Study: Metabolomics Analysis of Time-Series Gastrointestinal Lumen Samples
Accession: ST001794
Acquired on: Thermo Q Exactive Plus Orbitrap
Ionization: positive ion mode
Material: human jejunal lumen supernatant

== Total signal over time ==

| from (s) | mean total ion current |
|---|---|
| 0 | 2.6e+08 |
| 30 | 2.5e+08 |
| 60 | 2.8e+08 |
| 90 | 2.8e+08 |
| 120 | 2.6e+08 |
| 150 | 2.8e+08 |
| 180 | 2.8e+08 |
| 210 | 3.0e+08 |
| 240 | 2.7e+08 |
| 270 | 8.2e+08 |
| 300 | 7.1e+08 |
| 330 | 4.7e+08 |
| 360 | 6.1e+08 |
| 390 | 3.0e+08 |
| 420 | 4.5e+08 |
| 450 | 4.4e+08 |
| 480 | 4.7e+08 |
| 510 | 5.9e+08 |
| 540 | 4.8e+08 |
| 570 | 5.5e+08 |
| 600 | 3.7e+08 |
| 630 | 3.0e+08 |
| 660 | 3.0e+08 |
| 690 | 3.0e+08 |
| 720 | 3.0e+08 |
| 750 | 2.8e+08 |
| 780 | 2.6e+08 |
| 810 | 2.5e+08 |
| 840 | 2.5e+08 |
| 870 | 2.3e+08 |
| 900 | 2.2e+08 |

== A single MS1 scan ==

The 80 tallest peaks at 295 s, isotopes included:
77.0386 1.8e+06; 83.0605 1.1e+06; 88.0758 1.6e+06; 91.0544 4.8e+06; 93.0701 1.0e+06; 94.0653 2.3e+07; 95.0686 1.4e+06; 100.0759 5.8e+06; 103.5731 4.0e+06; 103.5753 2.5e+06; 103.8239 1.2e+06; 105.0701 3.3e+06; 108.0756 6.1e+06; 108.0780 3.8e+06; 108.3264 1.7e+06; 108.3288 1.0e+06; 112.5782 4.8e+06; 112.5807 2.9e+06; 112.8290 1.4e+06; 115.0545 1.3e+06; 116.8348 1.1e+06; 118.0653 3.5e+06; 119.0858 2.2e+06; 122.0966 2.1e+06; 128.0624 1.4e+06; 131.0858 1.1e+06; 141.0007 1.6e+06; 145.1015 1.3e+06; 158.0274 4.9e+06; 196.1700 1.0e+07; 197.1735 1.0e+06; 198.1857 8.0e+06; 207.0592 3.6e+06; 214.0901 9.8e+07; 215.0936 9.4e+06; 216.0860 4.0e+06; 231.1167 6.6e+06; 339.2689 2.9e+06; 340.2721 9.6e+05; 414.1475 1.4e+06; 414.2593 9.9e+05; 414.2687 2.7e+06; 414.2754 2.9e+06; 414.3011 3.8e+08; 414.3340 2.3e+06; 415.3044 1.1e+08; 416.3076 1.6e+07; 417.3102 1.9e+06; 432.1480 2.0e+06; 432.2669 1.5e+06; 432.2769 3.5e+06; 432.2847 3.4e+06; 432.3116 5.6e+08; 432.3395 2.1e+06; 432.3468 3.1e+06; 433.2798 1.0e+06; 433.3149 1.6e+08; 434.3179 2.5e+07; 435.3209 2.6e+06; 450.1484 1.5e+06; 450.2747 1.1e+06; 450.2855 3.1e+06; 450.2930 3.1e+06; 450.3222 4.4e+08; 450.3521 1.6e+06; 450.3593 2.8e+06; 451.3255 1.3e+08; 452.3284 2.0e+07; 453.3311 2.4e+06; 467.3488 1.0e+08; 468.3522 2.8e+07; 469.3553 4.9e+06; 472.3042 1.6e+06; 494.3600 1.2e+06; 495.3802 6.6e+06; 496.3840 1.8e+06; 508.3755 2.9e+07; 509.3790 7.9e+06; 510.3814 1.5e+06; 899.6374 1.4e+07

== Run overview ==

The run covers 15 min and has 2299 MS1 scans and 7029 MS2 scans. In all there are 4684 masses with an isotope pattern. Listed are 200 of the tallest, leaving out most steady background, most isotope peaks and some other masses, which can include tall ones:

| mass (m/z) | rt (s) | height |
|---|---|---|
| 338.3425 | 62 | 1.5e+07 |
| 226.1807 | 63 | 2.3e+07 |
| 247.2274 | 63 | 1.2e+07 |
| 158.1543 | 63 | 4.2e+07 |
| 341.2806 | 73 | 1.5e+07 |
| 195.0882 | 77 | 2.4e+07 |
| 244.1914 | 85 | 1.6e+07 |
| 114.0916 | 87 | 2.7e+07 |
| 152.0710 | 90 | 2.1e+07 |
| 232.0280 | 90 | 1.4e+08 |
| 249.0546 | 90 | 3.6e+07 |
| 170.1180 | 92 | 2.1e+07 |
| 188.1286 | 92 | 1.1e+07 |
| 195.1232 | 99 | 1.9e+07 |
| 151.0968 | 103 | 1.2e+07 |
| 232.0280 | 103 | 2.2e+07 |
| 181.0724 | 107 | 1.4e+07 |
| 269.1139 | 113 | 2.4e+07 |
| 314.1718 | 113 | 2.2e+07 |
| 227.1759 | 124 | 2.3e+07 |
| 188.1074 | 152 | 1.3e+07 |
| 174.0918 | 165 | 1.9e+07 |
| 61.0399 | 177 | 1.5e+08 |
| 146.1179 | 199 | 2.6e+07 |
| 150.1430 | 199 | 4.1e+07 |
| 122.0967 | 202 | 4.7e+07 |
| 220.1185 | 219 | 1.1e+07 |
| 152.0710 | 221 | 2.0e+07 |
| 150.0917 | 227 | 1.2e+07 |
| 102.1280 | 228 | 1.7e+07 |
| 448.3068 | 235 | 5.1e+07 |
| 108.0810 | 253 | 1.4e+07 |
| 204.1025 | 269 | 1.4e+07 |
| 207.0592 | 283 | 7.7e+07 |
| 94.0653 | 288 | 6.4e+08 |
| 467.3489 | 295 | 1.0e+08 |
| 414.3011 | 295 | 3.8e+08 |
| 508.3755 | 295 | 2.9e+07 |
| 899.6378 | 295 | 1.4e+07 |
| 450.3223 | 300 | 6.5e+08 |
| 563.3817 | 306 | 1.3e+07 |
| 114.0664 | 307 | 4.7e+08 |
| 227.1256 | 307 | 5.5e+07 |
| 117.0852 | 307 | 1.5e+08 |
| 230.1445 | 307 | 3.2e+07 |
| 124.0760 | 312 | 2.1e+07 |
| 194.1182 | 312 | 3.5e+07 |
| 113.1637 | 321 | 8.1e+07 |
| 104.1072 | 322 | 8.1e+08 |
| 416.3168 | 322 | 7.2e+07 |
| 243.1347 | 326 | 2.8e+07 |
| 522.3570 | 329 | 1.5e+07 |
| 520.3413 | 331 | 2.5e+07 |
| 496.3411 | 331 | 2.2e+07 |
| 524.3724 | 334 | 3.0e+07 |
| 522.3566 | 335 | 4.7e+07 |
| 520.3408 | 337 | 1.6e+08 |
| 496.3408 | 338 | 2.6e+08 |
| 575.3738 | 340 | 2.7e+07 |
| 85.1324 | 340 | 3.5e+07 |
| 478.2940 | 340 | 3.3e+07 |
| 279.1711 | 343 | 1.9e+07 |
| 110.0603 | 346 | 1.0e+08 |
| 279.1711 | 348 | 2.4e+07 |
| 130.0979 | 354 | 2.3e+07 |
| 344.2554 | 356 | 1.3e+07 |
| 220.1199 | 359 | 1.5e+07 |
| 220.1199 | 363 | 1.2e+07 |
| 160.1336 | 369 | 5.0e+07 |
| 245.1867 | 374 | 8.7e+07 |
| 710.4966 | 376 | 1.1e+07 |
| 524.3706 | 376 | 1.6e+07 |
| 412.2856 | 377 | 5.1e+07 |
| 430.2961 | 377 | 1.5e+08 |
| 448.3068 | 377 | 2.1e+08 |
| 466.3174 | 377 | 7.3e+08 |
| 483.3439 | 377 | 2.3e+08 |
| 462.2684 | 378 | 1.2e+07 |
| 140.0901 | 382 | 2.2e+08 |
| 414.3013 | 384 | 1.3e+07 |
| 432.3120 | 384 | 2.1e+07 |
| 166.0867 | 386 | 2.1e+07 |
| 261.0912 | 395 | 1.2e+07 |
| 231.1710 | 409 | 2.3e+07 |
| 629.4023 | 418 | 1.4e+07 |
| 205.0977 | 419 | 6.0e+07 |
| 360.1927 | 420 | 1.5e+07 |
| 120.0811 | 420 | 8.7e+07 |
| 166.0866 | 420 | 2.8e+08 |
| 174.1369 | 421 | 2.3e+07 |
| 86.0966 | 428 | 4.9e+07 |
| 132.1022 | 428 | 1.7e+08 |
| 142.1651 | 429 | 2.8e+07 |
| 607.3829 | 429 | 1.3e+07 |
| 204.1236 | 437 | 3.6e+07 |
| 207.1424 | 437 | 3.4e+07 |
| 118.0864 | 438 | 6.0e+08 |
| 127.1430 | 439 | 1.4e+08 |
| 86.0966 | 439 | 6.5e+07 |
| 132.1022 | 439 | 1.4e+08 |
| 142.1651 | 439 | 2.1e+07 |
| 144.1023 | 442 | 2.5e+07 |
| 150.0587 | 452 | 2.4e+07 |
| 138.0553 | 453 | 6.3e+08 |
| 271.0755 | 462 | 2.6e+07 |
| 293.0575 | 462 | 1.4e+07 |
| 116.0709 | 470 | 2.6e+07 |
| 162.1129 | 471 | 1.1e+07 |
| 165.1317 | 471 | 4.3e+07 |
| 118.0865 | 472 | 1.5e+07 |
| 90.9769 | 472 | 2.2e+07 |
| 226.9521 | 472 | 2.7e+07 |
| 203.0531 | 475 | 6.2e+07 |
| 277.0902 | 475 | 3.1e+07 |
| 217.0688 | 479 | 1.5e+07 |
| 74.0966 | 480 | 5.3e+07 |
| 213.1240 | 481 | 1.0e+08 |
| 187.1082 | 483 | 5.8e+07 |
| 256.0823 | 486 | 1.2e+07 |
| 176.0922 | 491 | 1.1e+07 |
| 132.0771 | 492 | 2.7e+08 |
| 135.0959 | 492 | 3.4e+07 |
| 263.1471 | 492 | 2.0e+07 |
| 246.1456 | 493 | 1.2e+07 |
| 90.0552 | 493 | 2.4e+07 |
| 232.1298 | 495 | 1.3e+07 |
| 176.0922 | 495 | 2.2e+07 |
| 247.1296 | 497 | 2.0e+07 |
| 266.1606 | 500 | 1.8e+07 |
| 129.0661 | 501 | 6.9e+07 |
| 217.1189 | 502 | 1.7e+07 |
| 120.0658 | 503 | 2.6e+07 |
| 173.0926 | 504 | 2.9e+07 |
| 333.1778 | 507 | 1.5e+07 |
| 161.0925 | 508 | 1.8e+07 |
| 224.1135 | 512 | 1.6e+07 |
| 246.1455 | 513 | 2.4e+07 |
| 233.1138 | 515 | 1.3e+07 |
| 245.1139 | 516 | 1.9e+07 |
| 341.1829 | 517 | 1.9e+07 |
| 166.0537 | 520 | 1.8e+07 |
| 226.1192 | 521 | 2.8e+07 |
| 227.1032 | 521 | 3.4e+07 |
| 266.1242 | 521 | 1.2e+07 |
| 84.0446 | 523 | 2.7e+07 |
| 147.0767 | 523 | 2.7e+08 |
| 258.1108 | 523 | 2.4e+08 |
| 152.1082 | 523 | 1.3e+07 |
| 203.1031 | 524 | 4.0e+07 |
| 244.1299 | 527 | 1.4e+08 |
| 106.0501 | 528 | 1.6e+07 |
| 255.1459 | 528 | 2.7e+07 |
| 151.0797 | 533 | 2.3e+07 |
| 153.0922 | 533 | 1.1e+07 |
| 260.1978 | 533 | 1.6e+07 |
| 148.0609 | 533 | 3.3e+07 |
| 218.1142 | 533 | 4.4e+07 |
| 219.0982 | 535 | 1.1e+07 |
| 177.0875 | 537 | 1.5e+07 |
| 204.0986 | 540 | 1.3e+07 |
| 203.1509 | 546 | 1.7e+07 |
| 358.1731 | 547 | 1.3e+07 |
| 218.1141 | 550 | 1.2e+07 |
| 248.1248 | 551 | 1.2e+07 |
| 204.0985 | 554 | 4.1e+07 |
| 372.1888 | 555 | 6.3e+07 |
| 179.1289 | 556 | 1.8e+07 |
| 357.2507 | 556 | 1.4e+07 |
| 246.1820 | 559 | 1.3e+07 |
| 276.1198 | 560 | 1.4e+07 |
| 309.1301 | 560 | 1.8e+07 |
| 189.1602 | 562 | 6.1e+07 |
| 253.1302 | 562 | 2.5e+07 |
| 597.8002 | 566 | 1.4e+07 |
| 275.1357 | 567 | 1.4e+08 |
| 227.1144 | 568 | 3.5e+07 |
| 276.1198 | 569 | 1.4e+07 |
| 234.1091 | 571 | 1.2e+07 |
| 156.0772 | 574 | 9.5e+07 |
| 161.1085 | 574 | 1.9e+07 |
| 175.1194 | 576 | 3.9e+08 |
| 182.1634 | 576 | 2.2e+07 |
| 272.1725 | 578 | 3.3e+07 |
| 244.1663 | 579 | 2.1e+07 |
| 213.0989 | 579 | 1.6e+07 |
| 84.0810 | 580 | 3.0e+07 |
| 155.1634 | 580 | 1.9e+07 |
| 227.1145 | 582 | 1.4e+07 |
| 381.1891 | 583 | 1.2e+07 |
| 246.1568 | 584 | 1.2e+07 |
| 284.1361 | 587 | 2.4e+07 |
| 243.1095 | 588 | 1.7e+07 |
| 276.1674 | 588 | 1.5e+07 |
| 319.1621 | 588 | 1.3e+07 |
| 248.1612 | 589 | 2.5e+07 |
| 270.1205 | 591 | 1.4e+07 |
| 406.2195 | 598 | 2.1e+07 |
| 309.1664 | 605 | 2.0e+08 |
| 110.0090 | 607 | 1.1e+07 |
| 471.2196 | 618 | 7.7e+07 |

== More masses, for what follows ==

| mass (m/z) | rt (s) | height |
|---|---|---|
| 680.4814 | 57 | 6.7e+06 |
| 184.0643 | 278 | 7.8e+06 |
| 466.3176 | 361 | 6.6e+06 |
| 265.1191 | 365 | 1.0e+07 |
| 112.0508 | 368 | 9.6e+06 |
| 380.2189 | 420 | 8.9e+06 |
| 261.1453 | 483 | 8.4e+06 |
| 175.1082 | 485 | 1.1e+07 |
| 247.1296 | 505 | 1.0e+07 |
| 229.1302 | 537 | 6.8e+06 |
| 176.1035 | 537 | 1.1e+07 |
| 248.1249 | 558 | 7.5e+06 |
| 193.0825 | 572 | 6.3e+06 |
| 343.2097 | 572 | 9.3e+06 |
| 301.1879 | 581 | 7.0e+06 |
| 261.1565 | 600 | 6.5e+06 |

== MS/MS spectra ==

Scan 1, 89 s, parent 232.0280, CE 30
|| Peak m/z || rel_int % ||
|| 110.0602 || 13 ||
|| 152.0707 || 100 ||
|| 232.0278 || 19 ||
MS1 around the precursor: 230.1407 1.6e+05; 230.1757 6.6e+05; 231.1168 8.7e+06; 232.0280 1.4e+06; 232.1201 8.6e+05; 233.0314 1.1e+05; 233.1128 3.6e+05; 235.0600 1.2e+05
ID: C8H9NO5S, seen as [M+H]+; assigned to Paracetamol sulfate, CC(=O)Nc1ccc(OS(=O)(=O)O)cc1. Estimated probability 0.91.
Peaks:
110.0602 = C6H8NO+
152.0707 = C8H10NO2+ (piece *Oc1ccc(NC(C)=O)cc1)
232.0278 = C8H10NO5S+ (precursor)
Chance of each structure for C8H9NO5S [M+H]+:
0.91 Paracetamol sulfate, CC(=O)Nc1ccc(OS(=O)(=O)O)cc1
0.09 none of these

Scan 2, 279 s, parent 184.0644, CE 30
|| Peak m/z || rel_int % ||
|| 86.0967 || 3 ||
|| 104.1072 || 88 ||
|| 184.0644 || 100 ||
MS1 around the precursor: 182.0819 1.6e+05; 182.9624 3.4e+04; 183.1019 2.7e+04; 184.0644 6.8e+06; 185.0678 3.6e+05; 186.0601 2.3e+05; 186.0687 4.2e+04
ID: Tentatively choline sulfate, C[N+](C)(C)CCOS(=O)(=O)[O-] (C5H13NO4S, [M+H]+). Estimated probability 0.63. Class: Organic sulfuric acids and derivatives.
Peaks:
104.1072 = C5H14NO+
184.0644 = C5H14NO4S+ (precursor)
Chance of each structure for C5H13NO4S [M+H]+:
0.63 choline sulfate, C[N+](C)(C)CCOS(=O)(=O)[O-]
0.05 CCCNCCOS(=O)(=O)O (in silico)
0.32 none of these

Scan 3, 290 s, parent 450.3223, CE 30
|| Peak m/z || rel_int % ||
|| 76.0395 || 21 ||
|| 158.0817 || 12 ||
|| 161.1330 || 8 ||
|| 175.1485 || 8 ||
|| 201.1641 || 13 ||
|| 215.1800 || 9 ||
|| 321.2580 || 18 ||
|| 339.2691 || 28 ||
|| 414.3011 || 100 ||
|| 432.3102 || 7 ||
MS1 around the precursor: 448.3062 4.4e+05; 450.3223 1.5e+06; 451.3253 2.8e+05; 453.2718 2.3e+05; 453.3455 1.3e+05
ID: C26H43NO5, seen as [M+H]+. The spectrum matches Glycoursodeoxycholic acid, CC(CCC(=O)NCC(=O)O)C1CCC2C3C(O)CC4CC(O)CCC4(C)C3CCC12C (MSI level 2).
Peaks:
76.0395 = C2H6NO2+
158.0817 = C7H12NO3+ (piece *C(C)CCC(=O)NCC(=O)O)
161.1330 = C12H17+
175.1485 = C13H19+
201.1641 = C15H21+
215.1800 = C16H23+
321.2580 = C24H33+
339.2691 = C24H35O+
414.3011 = C26H40NO3+

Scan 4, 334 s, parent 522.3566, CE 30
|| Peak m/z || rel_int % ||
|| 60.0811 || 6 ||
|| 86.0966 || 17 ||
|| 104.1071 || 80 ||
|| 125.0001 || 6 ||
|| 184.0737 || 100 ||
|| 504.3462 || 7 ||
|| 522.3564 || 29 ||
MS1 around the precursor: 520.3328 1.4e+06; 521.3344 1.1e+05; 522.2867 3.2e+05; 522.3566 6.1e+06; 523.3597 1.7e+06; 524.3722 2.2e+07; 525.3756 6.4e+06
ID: LPC 18:1, C26H52NO7P, [M+H]+; lysophosphatidylcholine by its class-specific fragments. The chain is known only by its carbons and double bonds.
Peaks:
60.0811 = C3H10N+
86.0966 = C5H12N+
104.1071 = C5H14NO+
125.0001 = C2H6O4P+
184.0737 = C5H15NO4P+
504.3462 = C26H51NO6P+
522.3564 = C26H53NO7P+ (precursor)

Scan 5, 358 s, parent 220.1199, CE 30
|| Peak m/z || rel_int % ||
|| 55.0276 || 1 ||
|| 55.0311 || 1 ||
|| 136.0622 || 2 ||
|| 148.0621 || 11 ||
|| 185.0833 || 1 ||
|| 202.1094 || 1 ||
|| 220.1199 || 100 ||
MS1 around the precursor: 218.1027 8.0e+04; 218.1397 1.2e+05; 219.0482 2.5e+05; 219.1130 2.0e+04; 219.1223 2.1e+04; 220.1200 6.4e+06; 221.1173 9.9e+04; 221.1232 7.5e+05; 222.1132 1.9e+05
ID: [M+H]+ of C10H13N5O, probably Zeatin, CC(=CCNc1nc[nH]c2ncnc1-2)CO. Estimated probability 0.86. Class: Imidazopyrimidines.
Peaks:
136.0622 = C5H6N5+ protonated adenine
148.0621 = C6H6N5+ (piece *CNc1nc[nH]c2ncnc1-2)
185.0833 = C10H9N4+
202.1094 = C10H12N5+
220.1199 = C10H14N5O+ (precursor)
Chance of each structure for C10H13N5O [M+H]+:
0.86 Zeatin, CC(=CCNc1nc[nH]c2ncnc1-2)CO
0.05 3-ethyl-1-(7H-purin-6-yl)azetidin-3-ol, CCC1(O)CN(c2ncnc3nc[nH]c23)C1
0.09 none of these

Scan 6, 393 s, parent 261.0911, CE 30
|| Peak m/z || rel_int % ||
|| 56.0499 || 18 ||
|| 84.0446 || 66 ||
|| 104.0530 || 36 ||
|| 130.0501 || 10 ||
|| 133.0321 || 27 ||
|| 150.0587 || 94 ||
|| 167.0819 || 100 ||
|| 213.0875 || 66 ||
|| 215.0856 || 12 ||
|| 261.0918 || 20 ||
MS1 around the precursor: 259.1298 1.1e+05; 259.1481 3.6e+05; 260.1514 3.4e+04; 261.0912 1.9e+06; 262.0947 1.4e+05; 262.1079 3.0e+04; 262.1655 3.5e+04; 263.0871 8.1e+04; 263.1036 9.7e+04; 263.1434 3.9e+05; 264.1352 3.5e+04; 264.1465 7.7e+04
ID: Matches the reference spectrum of PyroGlu-Met. Formula C10H16N2O4S, ion [M+H]+, structure CSCCC(NC(=O)C1CCC(=O)N1)C(=O)O.
Peaks:
84.0446 = C4H6NO+ (piece *C1CCC(=O)N1)
104.0530 = C4H10NS+
130.0501 = C5H8NO3+
133.0321 = C5H9O2S+ (piece *C(CCSC)C(=O)O)
150.0587 = C5H12NO2S+ (piece *NC(CCSC)C(=O)O)
167.0819 = C8H11N2O2+
213.0875 = C9H13N2O4+
215.0856 = C9H15N2O2S+
261.0918 = C10H17N2O4S+ (precursor)

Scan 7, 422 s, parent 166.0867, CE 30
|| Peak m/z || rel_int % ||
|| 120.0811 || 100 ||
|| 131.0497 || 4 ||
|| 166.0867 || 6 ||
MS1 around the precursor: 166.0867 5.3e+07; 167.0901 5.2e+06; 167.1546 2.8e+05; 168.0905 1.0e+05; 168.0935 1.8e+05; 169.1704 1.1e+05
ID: Level 2: Phenylalanine | C9H11NO2 | [M+H]+ | NC(Cc1ccccc1)C(=O)O.
Peaks:
120.0811 = C8H10N+
131.0497 = C9H7O+
166.0867 = C9H12NO2+ (precursor)

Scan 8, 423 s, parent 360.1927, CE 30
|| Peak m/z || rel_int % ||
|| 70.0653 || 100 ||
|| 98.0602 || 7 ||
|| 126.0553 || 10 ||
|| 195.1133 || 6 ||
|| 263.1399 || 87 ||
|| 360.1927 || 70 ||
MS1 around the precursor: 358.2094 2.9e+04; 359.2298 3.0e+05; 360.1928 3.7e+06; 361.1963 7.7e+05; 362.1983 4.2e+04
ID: [M+H]+ of C19H25N3O4; a weak lead is Pro-Pro-Phe, O=C(O)C(Cc1ccccc1)NC(=O)C1CCCN1C(=O)C1CCCN1 or something close to it. Estimated probability 0.57. Class: Polypeptides.
Peaks:
70.0653 = C4H8N+
98.0602 = C5H8NO+
126.0553 = C6H8NO2+
195.1133 = C10H15N2O2+
263.1399 = C14H19N2O3+
360.1927 = C19H26N3O4+ (precursor)

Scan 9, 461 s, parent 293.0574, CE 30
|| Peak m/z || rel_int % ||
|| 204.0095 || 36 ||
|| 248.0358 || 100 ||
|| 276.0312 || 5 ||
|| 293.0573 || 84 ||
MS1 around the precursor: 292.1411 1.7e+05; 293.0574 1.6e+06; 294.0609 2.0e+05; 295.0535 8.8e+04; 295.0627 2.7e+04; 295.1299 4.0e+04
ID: [M+Na]+ of C11H14N2O4S, probably 3-(Cystein-S-yl)paracetamol, CC(=O)Nc1ccc(O)c(SCC(N)C(=O)O)c1. Estimated probability 0.75.
Peaks:
204.0095 = C8H7NNaO2S+
248.0358 = C10H11NNaO3S+
276.0312 = C11H11NNaO4S+
293.0573 = C11H14N2NaO4S+ (precursor)
Chance of each structure for C11H14N2O4S [M+Na]+:
0.75 3-(Cystein-S-yl)paracetamol, CC(=O)Nc1ccc(O)c(SCC(N)C(=O)O)c1
0.25 none of these

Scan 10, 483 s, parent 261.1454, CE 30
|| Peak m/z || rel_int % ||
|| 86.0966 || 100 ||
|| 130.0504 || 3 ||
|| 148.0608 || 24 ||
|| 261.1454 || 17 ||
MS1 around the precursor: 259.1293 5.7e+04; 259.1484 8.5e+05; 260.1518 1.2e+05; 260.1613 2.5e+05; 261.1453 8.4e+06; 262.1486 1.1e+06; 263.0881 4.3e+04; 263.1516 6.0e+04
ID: Likely Leu-Glu, CC(C)CC(N)C(=O)NC(CCC(=O)O)C(=O)O or a close isomer (C11H20N2O5, [M+H]+). Estimated probability 0.88. Class: Carboxylic acids and derivatives.
Peaks:
86.0966 = C5H12N+
148.0608 = C5H10NO4+
261.1454 = C11H21N2O5+ (precursor)

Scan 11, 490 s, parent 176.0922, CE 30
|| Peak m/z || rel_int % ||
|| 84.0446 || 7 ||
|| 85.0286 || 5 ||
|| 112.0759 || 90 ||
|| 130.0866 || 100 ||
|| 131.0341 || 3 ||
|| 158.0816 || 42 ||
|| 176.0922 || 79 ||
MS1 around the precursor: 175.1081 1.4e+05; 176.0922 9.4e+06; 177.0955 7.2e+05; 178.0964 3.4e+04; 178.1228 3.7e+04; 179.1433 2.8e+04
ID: Level 2: C7H13NO4 | [M+H]+ | C(CCC(=O)O)(NCC)C(=O)O.
Peaks:
84.0446 = C4H6NO+
85.0286 = C4H5O2+
112.0759 = C6H10NO+
130.0866 = C6H12NO2+
131.0341 = C5H7O4+
158.0816 = C7H12NO3+
176.0922 = C7H14NO4+ (precursor)

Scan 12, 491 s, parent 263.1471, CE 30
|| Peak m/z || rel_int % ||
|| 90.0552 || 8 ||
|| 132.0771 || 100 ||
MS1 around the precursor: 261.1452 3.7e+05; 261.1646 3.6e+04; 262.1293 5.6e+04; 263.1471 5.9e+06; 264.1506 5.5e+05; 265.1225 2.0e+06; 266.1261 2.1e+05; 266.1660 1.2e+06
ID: [2M+H]+ of C4H9N3O2, probably Creatine, CN(CC(=O)O)C(=N)N. Estimated probability 0.80. Class: Carboxylic acids and derivatives. Another ion of the same compound would help confirm this.
Peaks:
90.0552 = C3H8NO2+
132.0771 = C4H10N3O2+

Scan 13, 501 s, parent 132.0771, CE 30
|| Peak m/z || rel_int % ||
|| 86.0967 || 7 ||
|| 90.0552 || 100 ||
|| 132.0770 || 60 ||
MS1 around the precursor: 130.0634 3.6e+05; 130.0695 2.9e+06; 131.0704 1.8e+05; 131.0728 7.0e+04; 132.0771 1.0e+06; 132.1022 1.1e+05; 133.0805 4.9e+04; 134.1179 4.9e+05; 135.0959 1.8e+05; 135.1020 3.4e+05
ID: Elutes with scan 12, and together they fit one molecule, C4H9N3O2, as [2M+H]+ there and [M+H]+ here. [M+H]+ of C4H9N3O2, probably Creatine, CN(CC(=O)O)C(=N)N. Estimated probability 0.88. Class: Carboxylic acids and derivatives.
Peaks:
90.0552 = C3H8NO2+
132.0770 = C4H10N3O2+ (precursor)
Chance of each structure for C4H9N3O2 [M+H]+:
0.88 Creatine, CN(CC(=O)O)C(=N)N
0.12 none of these

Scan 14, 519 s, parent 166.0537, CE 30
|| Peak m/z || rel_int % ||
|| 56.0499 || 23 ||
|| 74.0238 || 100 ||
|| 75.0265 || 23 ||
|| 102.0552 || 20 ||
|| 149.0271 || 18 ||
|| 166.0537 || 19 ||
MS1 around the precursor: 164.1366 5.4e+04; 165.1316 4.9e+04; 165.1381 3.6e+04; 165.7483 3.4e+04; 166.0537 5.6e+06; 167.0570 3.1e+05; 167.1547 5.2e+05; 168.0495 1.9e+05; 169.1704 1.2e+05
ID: Neutral formula C5H11NO3S ([M+H]+); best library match Methionine sulfoxide, SMILES CS(=O)CCC(N)C(=O)O. (Carboxylic acids and derivatives).
Peaks:
56.0499 = C3H6N+
74.0238 = C2H4NO2+
102.0552 = C4H8NO2+ (piece *CCC(N)C(=O)O)
149.0271 = C5H9O3S+
166.0537 = C5H12NO3S+ (precursor)

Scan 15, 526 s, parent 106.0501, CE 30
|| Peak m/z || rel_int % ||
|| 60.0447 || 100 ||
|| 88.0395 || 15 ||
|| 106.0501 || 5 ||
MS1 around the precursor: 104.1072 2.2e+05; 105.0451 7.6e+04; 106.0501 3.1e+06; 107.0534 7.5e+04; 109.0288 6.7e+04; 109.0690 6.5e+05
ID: C3H7NO3, seen as [M+H]+; assigned to SERINE, NC(CO)C(=O)O. Estimated probability 0.92. Class: Carboxylic acids and derivatives.
Peaks:
60.0447 = C2H6NO+
88.0395 = C3H6NO2+
106.0501 = C3H8NO3+ (precursor)
Chance of each structure for C3H7NO3 [M+H]+:
0.92 SERINE, NC(CO)C(=O)O
0.08 none of these

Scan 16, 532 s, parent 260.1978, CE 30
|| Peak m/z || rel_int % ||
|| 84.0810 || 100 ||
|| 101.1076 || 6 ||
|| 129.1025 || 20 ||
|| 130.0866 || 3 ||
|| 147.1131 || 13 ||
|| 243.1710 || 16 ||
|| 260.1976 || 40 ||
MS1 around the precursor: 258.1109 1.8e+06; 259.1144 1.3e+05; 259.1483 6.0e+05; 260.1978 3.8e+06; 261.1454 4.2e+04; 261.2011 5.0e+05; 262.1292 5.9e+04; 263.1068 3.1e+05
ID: [M+H]+, C12H25N3O3, CC(C)CC(NC(=O)C(N)CCCCN)C(=O)O, H-Lys-Leu-OH [level 2] Stereochemistry is not determined. Belongs to Carboxylic acids and derivatives.
Peaks:
84.0810 = C5H10N+
101.1076 = C5H13N2+
129.1025 = C6H13N2O+
130.0866 = C6H12NO2+
147.1131 = C6H15N2O2+
243.1710 = C12H23N2O3+
260.1976 = C12H26N3O3+ (precursor)

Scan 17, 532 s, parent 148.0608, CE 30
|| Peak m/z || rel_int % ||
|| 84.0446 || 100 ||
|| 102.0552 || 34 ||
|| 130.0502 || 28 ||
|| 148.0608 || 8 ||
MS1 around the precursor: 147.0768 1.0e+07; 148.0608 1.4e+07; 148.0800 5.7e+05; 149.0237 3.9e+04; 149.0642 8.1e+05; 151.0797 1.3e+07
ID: Neutral formula C5H9NO4 ([M+H]+); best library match glutamic acid, SMILES NC(CCC(=O)O)C(=O)O. Regioisomers cannot be ruled out by MS2. Class: Carboxylic acids and derivatives.
Peaks:
84.0446 = C4H6NO+
102.0552 = C4H8NO2+
130.0502 = C5H8NO3+
148.0608 = C5H10NO4+ (precursor)

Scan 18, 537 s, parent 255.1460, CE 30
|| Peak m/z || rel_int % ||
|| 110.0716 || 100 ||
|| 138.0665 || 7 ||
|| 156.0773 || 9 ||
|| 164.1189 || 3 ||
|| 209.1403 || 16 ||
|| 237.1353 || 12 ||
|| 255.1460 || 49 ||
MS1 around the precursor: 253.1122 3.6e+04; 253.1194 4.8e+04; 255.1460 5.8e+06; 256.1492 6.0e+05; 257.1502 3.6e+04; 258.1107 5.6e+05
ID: Level 3: C11H18N4O3 | [M+H]+ | histidyl-dl-valine or isomer | CC(C)C(NC(=O)C(N)Cc1c[nH]cn1)C(=O)O. (Organic acids and derivatives > Carboxylic acids and derivatives).
Peaks:
110.0716 = C5H8N3+
138.0665 = C6H8N3O+
156.0773 = C6H10N3O2+
164.1189 = C9H14N3+
209.1403 = C10H17N4O+
237.1353 = C11H17N4O2+
255.1460 = C11H19N4O3+ (precursor)

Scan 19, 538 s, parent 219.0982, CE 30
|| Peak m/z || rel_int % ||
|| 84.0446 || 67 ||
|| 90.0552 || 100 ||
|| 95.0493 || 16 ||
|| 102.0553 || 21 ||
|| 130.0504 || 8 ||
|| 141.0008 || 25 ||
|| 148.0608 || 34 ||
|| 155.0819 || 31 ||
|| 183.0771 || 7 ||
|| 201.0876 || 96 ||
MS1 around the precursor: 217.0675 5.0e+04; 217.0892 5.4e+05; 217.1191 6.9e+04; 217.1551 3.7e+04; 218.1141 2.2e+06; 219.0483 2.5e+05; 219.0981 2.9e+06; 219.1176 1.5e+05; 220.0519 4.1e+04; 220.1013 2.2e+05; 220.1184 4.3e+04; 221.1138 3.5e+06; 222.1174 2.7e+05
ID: Likely r-glutamyl alanine, CC(NC(=O)C(N)CCC(=O)O)C(=O)O or a close isomer (C8H14N2O5, [M+H]+). Estimated probability 0.73. Class: Carboxylic acids and derivatives.
Peaks:
84.0446 = C4H6NO+
90.0552 = C3H8NO2+
95.0493 = C6H7O+
102.0553 = C4H8NO2+
130.0504 = C5H8NO3+
148.0608 = C5H10NO4+
155.0819 = C7H11N2O2+
183.0771 = C8H11N2O3+
201.0876 = C8H13N2O4+

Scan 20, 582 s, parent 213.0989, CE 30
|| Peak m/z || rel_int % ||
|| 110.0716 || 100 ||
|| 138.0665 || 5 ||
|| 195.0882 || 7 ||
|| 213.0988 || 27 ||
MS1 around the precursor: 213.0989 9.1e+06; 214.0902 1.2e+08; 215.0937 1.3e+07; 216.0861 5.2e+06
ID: [M+H]+ of C8H12N4O3; a weak lead is Histidylglycine, NC(Cc1c[nH]cn1)C(=O)NCC(=O)O or something close to it. Estimated probability 0.68. Class: Carboxylic acids and derivatives.
Peaks:
110.0716 = C5H8N3+
138.0665 = C6H8N3O+
195.0882 = C8H11N4O2+
213.0988 = C8H13N4O3+ (precursor)

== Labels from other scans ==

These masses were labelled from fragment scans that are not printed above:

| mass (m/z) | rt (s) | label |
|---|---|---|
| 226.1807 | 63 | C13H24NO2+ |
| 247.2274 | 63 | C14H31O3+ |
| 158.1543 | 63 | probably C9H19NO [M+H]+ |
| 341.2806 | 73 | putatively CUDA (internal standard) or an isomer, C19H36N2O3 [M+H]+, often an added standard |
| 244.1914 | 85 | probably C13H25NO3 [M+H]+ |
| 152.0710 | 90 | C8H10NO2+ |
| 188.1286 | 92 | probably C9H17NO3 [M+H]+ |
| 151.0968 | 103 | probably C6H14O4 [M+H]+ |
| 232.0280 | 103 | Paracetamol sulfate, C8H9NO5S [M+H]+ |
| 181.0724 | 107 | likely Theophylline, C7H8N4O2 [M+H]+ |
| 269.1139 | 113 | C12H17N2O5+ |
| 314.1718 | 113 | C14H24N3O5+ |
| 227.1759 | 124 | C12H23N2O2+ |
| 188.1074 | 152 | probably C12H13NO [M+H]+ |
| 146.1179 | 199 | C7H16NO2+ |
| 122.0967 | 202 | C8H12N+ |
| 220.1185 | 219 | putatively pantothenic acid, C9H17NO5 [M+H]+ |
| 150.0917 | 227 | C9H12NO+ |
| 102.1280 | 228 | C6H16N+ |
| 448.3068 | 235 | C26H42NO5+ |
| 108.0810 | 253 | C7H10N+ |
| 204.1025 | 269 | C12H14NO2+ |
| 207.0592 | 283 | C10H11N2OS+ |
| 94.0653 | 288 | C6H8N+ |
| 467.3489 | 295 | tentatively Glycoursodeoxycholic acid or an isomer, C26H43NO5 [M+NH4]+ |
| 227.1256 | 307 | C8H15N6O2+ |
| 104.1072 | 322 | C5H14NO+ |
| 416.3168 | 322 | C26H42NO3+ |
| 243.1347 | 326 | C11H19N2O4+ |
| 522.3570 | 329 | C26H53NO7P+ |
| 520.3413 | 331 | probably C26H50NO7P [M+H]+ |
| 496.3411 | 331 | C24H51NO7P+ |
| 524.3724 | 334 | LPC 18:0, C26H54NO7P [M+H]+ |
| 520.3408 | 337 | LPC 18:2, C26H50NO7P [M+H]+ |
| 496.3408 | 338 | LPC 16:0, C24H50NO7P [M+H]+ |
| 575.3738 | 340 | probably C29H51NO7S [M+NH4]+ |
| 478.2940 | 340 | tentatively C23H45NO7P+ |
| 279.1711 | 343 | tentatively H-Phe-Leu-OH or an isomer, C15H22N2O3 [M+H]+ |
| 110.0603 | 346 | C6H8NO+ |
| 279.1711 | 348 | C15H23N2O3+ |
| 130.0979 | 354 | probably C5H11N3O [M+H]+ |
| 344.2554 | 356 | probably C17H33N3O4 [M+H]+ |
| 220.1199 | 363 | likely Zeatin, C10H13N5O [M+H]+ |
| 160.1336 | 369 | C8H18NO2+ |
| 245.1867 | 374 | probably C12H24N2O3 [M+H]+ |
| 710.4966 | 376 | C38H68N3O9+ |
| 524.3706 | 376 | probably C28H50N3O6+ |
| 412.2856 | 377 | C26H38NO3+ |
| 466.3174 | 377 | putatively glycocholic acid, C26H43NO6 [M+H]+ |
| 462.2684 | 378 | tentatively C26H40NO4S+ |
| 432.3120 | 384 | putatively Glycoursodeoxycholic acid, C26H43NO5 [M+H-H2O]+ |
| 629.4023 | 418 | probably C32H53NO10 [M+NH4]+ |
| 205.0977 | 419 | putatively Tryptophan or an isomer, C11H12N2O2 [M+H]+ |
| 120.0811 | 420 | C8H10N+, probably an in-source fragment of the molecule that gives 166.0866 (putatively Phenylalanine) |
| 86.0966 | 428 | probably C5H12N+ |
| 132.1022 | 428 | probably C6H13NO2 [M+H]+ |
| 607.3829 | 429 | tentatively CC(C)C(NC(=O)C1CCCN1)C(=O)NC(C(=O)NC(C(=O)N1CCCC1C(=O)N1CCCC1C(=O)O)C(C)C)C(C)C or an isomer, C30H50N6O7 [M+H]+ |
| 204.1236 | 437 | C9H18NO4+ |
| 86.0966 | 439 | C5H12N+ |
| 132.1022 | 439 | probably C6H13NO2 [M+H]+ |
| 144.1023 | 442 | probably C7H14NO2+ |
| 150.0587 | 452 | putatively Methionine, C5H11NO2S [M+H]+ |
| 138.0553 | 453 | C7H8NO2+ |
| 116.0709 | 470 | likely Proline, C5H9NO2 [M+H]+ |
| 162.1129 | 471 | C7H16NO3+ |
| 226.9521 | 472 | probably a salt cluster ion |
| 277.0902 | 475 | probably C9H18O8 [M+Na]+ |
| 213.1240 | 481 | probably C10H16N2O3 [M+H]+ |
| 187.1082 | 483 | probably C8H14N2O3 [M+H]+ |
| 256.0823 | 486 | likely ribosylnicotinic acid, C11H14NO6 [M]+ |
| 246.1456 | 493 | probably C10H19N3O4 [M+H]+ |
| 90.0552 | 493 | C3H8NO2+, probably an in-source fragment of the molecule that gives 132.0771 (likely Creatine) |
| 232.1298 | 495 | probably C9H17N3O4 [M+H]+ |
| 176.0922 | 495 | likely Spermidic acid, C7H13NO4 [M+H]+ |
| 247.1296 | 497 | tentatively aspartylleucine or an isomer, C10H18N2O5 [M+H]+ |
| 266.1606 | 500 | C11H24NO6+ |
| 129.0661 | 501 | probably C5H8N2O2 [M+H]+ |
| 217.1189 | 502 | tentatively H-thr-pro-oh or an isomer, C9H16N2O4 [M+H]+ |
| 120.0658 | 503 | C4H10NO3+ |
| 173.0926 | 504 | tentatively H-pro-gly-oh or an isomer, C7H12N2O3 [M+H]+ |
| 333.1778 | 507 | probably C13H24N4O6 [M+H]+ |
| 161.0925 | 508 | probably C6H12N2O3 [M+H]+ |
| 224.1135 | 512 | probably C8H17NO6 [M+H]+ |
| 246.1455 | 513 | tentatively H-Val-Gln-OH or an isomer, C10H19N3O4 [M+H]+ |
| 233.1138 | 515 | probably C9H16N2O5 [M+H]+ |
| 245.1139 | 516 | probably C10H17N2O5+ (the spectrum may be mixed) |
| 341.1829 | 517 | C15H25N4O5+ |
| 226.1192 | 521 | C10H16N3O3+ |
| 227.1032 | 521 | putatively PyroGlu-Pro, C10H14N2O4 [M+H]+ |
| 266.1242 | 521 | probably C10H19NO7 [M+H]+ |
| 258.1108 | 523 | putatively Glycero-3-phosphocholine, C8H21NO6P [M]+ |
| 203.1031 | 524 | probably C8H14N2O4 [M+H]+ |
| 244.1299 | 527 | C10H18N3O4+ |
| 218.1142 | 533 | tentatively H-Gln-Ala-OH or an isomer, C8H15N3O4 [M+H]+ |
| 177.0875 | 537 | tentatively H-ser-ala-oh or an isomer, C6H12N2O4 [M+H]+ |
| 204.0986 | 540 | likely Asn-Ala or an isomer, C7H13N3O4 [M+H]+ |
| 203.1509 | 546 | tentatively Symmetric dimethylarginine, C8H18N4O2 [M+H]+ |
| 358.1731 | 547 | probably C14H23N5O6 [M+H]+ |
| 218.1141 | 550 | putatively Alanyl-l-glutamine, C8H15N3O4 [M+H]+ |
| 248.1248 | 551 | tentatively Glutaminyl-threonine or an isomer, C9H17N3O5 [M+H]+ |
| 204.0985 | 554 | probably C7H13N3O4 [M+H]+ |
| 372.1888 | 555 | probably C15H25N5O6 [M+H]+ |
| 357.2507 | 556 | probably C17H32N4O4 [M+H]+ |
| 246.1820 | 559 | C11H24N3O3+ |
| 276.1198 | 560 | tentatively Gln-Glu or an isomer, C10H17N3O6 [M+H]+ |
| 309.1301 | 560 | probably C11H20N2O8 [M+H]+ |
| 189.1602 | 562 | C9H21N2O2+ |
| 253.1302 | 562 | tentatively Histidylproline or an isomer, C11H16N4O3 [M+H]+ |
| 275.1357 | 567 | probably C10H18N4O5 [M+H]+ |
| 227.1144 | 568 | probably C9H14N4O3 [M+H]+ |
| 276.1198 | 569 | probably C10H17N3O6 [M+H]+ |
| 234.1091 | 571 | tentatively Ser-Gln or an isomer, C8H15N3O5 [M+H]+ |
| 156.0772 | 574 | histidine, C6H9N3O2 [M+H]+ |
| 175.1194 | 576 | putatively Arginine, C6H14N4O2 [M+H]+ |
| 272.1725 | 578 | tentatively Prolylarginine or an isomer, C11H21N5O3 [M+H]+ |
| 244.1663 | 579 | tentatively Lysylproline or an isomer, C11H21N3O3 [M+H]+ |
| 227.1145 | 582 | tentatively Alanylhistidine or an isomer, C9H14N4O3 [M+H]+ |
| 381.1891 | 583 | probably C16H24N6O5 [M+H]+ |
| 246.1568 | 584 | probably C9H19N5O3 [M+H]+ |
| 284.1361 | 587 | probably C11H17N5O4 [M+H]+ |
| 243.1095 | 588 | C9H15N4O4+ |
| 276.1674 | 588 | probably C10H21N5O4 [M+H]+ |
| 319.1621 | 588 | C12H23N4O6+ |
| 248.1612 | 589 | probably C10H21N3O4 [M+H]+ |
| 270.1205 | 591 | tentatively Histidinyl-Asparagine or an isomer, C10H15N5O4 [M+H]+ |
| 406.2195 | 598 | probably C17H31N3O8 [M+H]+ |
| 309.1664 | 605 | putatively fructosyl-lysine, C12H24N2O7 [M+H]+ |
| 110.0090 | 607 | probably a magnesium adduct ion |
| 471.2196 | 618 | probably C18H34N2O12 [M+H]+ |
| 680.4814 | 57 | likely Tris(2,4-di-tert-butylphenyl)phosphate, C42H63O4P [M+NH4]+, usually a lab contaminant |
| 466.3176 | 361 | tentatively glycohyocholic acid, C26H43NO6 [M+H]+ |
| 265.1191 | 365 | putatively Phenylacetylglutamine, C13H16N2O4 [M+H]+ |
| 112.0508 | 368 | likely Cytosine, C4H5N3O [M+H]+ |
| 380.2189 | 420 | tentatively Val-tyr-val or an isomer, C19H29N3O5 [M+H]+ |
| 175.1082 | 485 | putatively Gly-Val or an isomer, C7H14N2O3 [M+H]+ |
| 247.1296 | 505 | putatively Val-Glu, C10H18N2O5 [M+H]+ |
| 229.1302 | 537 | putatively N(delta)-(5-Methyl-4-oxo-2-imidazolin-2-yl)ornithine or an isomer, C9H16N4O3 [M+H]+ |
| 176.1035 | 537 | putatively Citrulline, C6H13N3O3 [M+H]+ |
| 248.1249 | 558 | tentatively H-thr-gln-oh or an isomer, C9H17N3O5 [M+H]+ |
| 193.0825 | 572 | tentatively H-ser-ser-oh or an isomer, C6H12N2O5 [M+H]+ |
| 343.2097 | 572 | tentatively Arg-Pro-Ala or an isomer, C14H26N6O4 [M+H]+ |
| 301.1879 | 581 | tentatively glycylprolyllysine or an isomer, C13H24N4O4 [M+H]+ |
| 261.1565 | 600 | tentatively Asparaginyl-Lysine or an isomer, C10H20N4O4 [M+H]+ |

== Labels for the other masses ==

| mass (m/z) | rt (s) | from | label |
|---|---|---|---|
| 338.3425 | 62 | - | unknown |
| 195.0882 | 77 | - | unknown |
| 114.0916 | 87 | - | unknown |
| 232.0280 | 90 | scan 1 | Paracetamol sulfate, C8H9NO5S [M+H]+ |
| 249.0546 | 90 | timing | probably [M+NH4]+ of the molecule that gives 232.0280 (Paracetamol sulfate) |
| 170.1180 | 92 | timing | probably [M+H-H2O]+ of the molecule that gives 188.1286 (C9H17NO3) |
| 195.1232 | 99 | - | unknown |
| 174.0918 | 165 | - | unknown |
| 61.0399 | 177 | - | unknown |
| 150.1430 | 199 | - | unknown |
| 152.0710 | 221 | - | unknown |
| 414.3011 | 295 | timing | probably [M+H-2H2O]+ of the molecule that gives 467.3489 (tentatively Glycoursodeoxycholic acid or an isomer) |
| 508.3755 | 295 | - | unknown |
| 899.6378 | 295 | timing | probably [2M+H]+ of the molecule that gives 467.3489 (tentatively Glycoursodeoxycholic acid or an isomer) |
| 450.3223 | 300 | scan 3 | putatively Glycoursodeoxycholic acid, C26H43NO5 [M+H]+ |
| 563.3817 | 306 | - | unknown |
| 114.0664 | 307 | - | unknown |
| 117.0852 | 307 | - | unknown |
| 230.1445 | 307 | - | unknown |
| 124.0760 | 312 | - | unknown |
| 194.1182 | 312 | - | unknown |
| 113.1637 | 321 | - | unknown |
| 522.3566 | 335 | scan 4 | LPC 18:1, C26H52NO7P [M+H]+ |
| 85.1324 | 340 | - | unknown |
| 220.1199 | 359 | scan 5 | likely Zeatin, C10H13N5O [M+H]+ |
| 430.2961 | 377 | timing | probably [M+H-2H2O]+ of the molecule that gives 466.3174 (putatively glycocholic acid) |
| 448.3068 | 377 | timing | probably [M+H-H2O]+ of the molecule that gives 466.3174 (putatively glycocholic acid) |
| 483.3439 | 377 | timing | probably [M+NH4]+ of the molecule that gives 466.3174 (putatively glycocholic acid) |
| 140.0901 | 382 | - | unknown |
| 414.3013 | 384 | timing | probably [M+H-2H2O]+ of the molecule that gives 432.3120 (putatively Glycoursodeoxycholic acid) |
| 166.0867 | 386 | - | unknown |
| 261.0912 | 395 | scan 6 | putatively PyroGlu-Met, C10H16N2O4S [M+H]+ |
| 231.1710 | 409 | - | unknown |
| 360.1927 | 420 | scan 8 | tentatively Pro-Pro-Phe or an isomer, C19H25N3O4 [M+H]+ |
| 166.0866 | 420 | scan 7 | putatively Phenylalanine, C9H11NO2 [M+H]+ |
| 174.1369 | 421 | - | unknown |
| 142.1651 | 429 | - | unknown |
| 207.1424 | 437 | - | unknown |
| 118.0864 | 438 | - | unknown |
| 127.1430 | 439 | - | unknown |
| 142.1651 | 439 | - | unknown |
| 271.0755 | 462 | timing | probably [M+H]+ of the molecule that gives 293.0575 (likely 3-(Cystein-S-yl)paracetamol) |
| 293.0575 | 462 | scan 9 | likely 3-(Cystein-S-yl)paracetamol, C11H14N2O4S [M+Na]+ |
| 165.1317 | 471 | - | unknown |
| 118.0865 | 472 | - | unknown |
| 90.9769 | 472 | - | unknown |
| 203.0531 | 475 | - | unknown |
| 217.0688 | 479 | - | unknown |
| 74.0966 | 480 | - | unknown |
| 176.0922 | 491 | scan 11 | putatively CCNC(CCC(=O)O)C(=O)O, C7H13NO4 [M+H]+ |
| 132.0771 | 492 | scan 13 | likely Creatine, C4H9N3O2 [M+H]+ |
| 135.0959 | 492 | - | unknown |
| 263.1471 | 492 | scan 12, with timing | probably [2M+H]+ of the molecule that gives 132.0771 (likely Creatine) |
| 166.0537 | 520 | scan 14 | putatively Methionine sulfoxide, C5H11NO3S [M+H]+ |
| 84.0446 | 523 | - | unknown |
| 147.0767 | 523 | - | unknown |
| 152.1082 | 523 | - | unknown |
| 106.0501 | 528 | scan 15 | SERINE, C3H7NO3 [M+H]+ |
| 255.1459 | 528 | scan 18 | tentatively histidyl-dl-valine or an isomer, C11H18N4O3 [M+H]+ |
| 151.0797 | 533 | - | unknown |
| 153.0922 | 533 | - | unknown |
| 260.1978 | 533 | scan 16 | putatively H-Lys-Leu-OH or an isomer, C12H25N3O3 [M+H]+ |
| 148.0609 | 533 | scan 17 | putatively glutamic acid, C5H9NO4 [M+H]+ |
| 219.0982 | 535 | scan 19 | likely r-glutamyl alanine or an isomer, C8H14N2O5 [M+H]+ |
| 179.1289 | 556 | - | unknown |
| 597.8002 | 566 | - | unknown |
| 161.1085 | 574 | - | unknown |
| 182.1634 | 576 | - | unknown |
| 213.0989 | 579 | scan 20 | tentatively Histidylglycine or an isomer, C8H12N4O3 [M+H]+ |
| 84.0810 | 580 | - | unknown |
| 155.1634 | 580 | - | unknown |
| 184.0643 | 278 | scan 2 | tentatively choline sulfate, C5H13NO4S [M+H]+ |
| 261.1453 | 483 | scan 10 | likely Leu-Glu or an isomer, C11H20N2O5 [M+H]+ |

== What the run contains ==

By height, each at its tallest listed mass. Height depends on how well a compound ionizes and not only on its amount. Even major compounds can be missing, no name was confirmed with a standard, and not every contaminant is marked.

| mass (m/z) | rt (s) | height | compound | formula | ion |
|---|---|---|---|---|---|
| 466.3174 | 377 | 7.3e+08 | putatively glycocholic acid | C26H43NO6 | [M+H]+ |
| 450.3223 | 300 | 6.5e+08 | putatively Glycoursodeoxycholic acid | C26H43NO5 | [M+H]+ |
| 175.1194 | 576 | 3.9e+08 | putatively Arginine | C6H14N4O2 | [M+H]+ |
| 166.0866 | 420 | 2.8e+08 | putatively Phenylalanine | C9H11NO2 | [M+H]+ |
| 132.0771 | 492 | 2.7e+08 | likely Creatine | C4H9N3O2 | [M+H]+ |
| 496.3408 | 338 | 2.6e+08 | LPC 16:0 | C24H50NO7P | [M+H]+ |
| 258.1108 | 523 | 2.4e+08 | putatively Glycero-3-phosphocholine | C8H21NO6P | [M]+ |
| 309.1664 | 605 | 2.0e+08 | putatively fructosyl-lysine | C12H24N2O7 | [M+H]+ |
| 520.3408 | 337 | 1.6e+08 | LPC 18:2 | C26H50NO7P | [M+H]+ |
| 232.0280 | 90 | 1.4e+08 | Paracetamol sulfate | C8H9NO5S | [M+H]+ |
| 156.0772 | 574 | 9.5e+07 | histidine | C6H9N3O2 | [M+H]+ |
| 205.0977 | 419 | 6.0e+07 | putatively Tryptophan or an isomer | C11H12N2O2 | [M+H]+ |
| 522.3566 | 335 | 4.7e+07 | LPC 18:1 | C26H52NO7P | [M+H]+ |
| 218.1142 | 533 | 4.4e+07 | tentatively H-Gln-Ala-OH or an isomer | C8H15N3O4 | [M+H]+ |
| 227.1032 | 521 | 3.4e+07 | putatively PyroGlu-Pro | C10H14N2O4 | [M+H]+ |
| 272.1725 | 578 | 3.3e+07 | tentatively Prolylarginine or an isomer | C11H21N5O3 | [M+H]+ |
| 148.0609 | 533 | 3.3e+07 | putatively glutamic acid | C5H9NO4 | [M+H]+ |
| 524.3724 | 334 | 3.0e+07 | LPC 18:0 | C26H54NO7P | [M+H]+ |
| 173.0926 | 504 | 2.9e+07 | tentatively H-pro-gly-oh or an isomer | C7H12N2O3 | [M+H]+ |
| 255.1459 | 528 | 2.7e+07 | tentatively histidyl-dl-valine or an isomer | C11H18N4O3 | [M+H]+ |
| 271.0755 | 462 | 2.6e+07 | likely 3-(Cystein-S-yl)paracetamol | C11H14N2O4S | probably [M+H]+ |
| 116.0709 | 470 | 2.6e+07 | likely Proline | C5H9NO2 | [M+H]+ |
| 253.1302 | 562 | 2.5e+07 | tentatively Histidylproline or an isomer | C11H16N4O3 | [M+H]+ |
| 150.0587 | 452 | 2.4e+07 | putatively Methionine | C5H11NO2S | [M+H]+ |
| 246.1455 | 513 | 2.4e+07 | tentatively H-Val-Gln-OH or an isomer | C10H19N3O4 | [M+H]+ |
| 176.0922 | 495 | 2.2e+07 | likely Spermidic acid | C7H13NO4 | [M+H]+ |
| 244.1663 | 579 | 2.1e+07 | tentatively Lysylproline or an isomer | C11H21N3O3 | [M+H]+ |
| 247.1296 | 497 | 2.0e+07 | tentatively aspartylleucine or an isomer | C10H18N2O5 | [M+H]+ |
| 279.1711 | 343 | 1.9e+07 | tentatively H-Phe-Leu-OH or an isomer | C15H22N2O3 | [M+H]+ |
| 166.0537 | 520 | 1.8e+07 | putatively Methionine sulfoxide | C5H11NO3S | [M+H]+ |
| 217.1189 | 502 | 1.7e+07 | tentatively H-thr-pro-oh or an isomer | C9H16N2O4 | [M+H]+ |
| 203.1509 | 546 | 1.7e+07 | tentatively Symmetric dimethylarginine | C8H18N4O2 | [M+H]+ |
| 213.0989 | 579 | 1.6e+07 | tentatively Histidylglycine or an isomer | C8H12N4O3 | [M+H]+ |
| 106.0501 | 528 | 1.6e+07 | SERINE | C3H7NO3 | [M+H]+ |
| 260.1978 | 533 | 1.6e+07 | putatively H-Lys-Leu-OH or an isomer | C12H25N3O3 | [M+H]+ |
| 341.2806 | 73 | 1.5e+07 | putatively CUDA (internal standard) or an isomer, often an added standard | C19H36N2O3 | [M+H]+ |
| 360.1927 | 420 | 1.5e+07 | tentatively Pro-Pro-Phe or an isomer | C19H25N3O4 | [M+H]+ |
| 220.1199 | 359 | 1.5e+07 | likely Zeatin | C10H13N5O | [M+H]+ |
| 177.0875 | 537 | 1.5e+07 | tentatively H-ser-ala-oh or an isomer | C6H12N2O4 | [M+H]+ |
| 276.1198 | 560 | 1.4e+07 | tentatively Gln-Glu or an isomer | C10H17N3O6 | [M+H]+ |
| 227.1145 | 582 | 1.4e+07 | tentatively Alanylhistidine or an isomer | C9H14N4O3 | [M+H]+ |
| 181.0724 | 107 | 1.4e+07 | likely Theophylline | C7H8N4O2 | [M+H]+ |
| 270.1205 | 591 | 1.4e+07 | tentatively Histidinyl-Asparagine or an isomer | C10H15N5O4 | [M+H]+ |
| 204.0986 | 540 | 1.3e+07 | likely Asn-Ala or an isomer | C7H13N3O4 | [M+H]+ |
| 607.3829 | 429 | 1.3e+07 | tentatively CC(C)C(NC(=O)C1CCCN1)C(=O)NC(C(=O)NC(C(=O)N1CCCC1C(=O)N1CCCC1C(=O)O)C(C)C)C(C)C or an isomer | C30H50N6O7 | [M+H]+ |
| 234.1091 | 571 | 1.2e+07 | tentatively Ser-Gln or an isomer | C8H15N3O5 | [M+H]+ |
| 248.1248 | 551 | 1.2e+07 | tentatively Glutaminyl-threonine or an isomer | C9H17N3O5 | [M+H]+ |
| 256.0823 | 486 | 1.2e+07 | likely ribosylnicotinic acid | C11H14NO6 | [M]+ |
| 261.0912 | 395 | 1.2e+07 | putatively PyroGlu-Met | C10H16N2O4S | [M+H]+ |
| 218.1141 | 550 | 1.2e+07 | putatively Alanyl-l-glutamine | C8H15N3O4 | [M+H]+ |
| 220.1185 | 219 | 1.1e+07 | putatively pantothenic acid | C9H17NO5 | [M+H]+ |
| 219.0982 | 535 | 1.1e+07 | likely r-glutamyl alanine or an isomer | C8H14N2O5 | [M+H]+ |
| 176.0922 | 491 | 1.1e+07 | putatively CCNC(CCC(=O)O)C(=O)O | C7H13NO4 | [M+H]+ |
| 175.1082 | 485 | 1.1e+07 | putatively Gly-Val or an isomer | C7H14N2O3 | [M+H]+ |
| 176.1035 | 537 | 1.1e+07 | putatively Citrulline | C6H13N3O3 | [M+H]+ |
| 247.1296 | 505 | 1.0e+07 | putatively Val-Glu | C10H18N2O5 | [M+H]+ |
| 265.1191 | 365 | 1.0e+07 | putatively Phenylacetylglutamine | C13H16N2O4 | [M+H]+ |
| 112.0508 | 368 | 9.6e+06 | likely Cytosine | C4H5N3O | [M+H]+ |
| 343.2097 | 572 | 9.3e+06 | tentatively Arg-Pro-Ala or an isomer | C14H26N6O4 | [M+H]+ |
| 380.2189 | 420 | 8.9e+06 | tentatively Val-tyr-val or an isomer | C19H29N3O5 | [M+H]+ |
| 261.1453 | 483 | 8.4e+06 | likely Leu-Glu or an isomer | C11H20N2O5 | [M+H]+ |
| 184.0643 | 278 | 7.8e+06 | tentatively choline sulfate | C5H13NO4S | [M+H]+ |
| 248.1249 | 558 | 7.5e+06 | tentatively H-thr-gln-oh or an isomer | C9H17N3O5 | [M+H]+ |
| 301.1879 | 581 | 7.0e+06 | tentatively glycylprolyllysine or an isomer | C13H24N4O4 | [M+H]+ |
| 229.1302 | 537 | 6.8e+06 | putatively N(delta)-(5-Methyl-4-oxo-2-imidazolin-2-yl)ornithine or an isomer | C9H16N4O3 | [M+H]+ |
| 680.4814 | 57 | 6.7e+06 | likely Tris(2,4-di-tert-butylphenyl)phosphate, usually a lab contaminant | C42H63O4P | [M+NH4]+ |
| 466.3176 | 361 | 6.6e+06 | tentatively glycohyocholic acid | C26H43NO6 | [M+H]+ |
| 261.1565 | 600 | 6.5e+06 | tentatively Asparaginyl-Lysine or an isomer | C10H20N4O4 | [M+H]+ |
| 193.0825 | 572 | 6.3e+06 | tentatively H-ser-ser-oh or an isomer | C6H12N2O5 | [M+H]+ |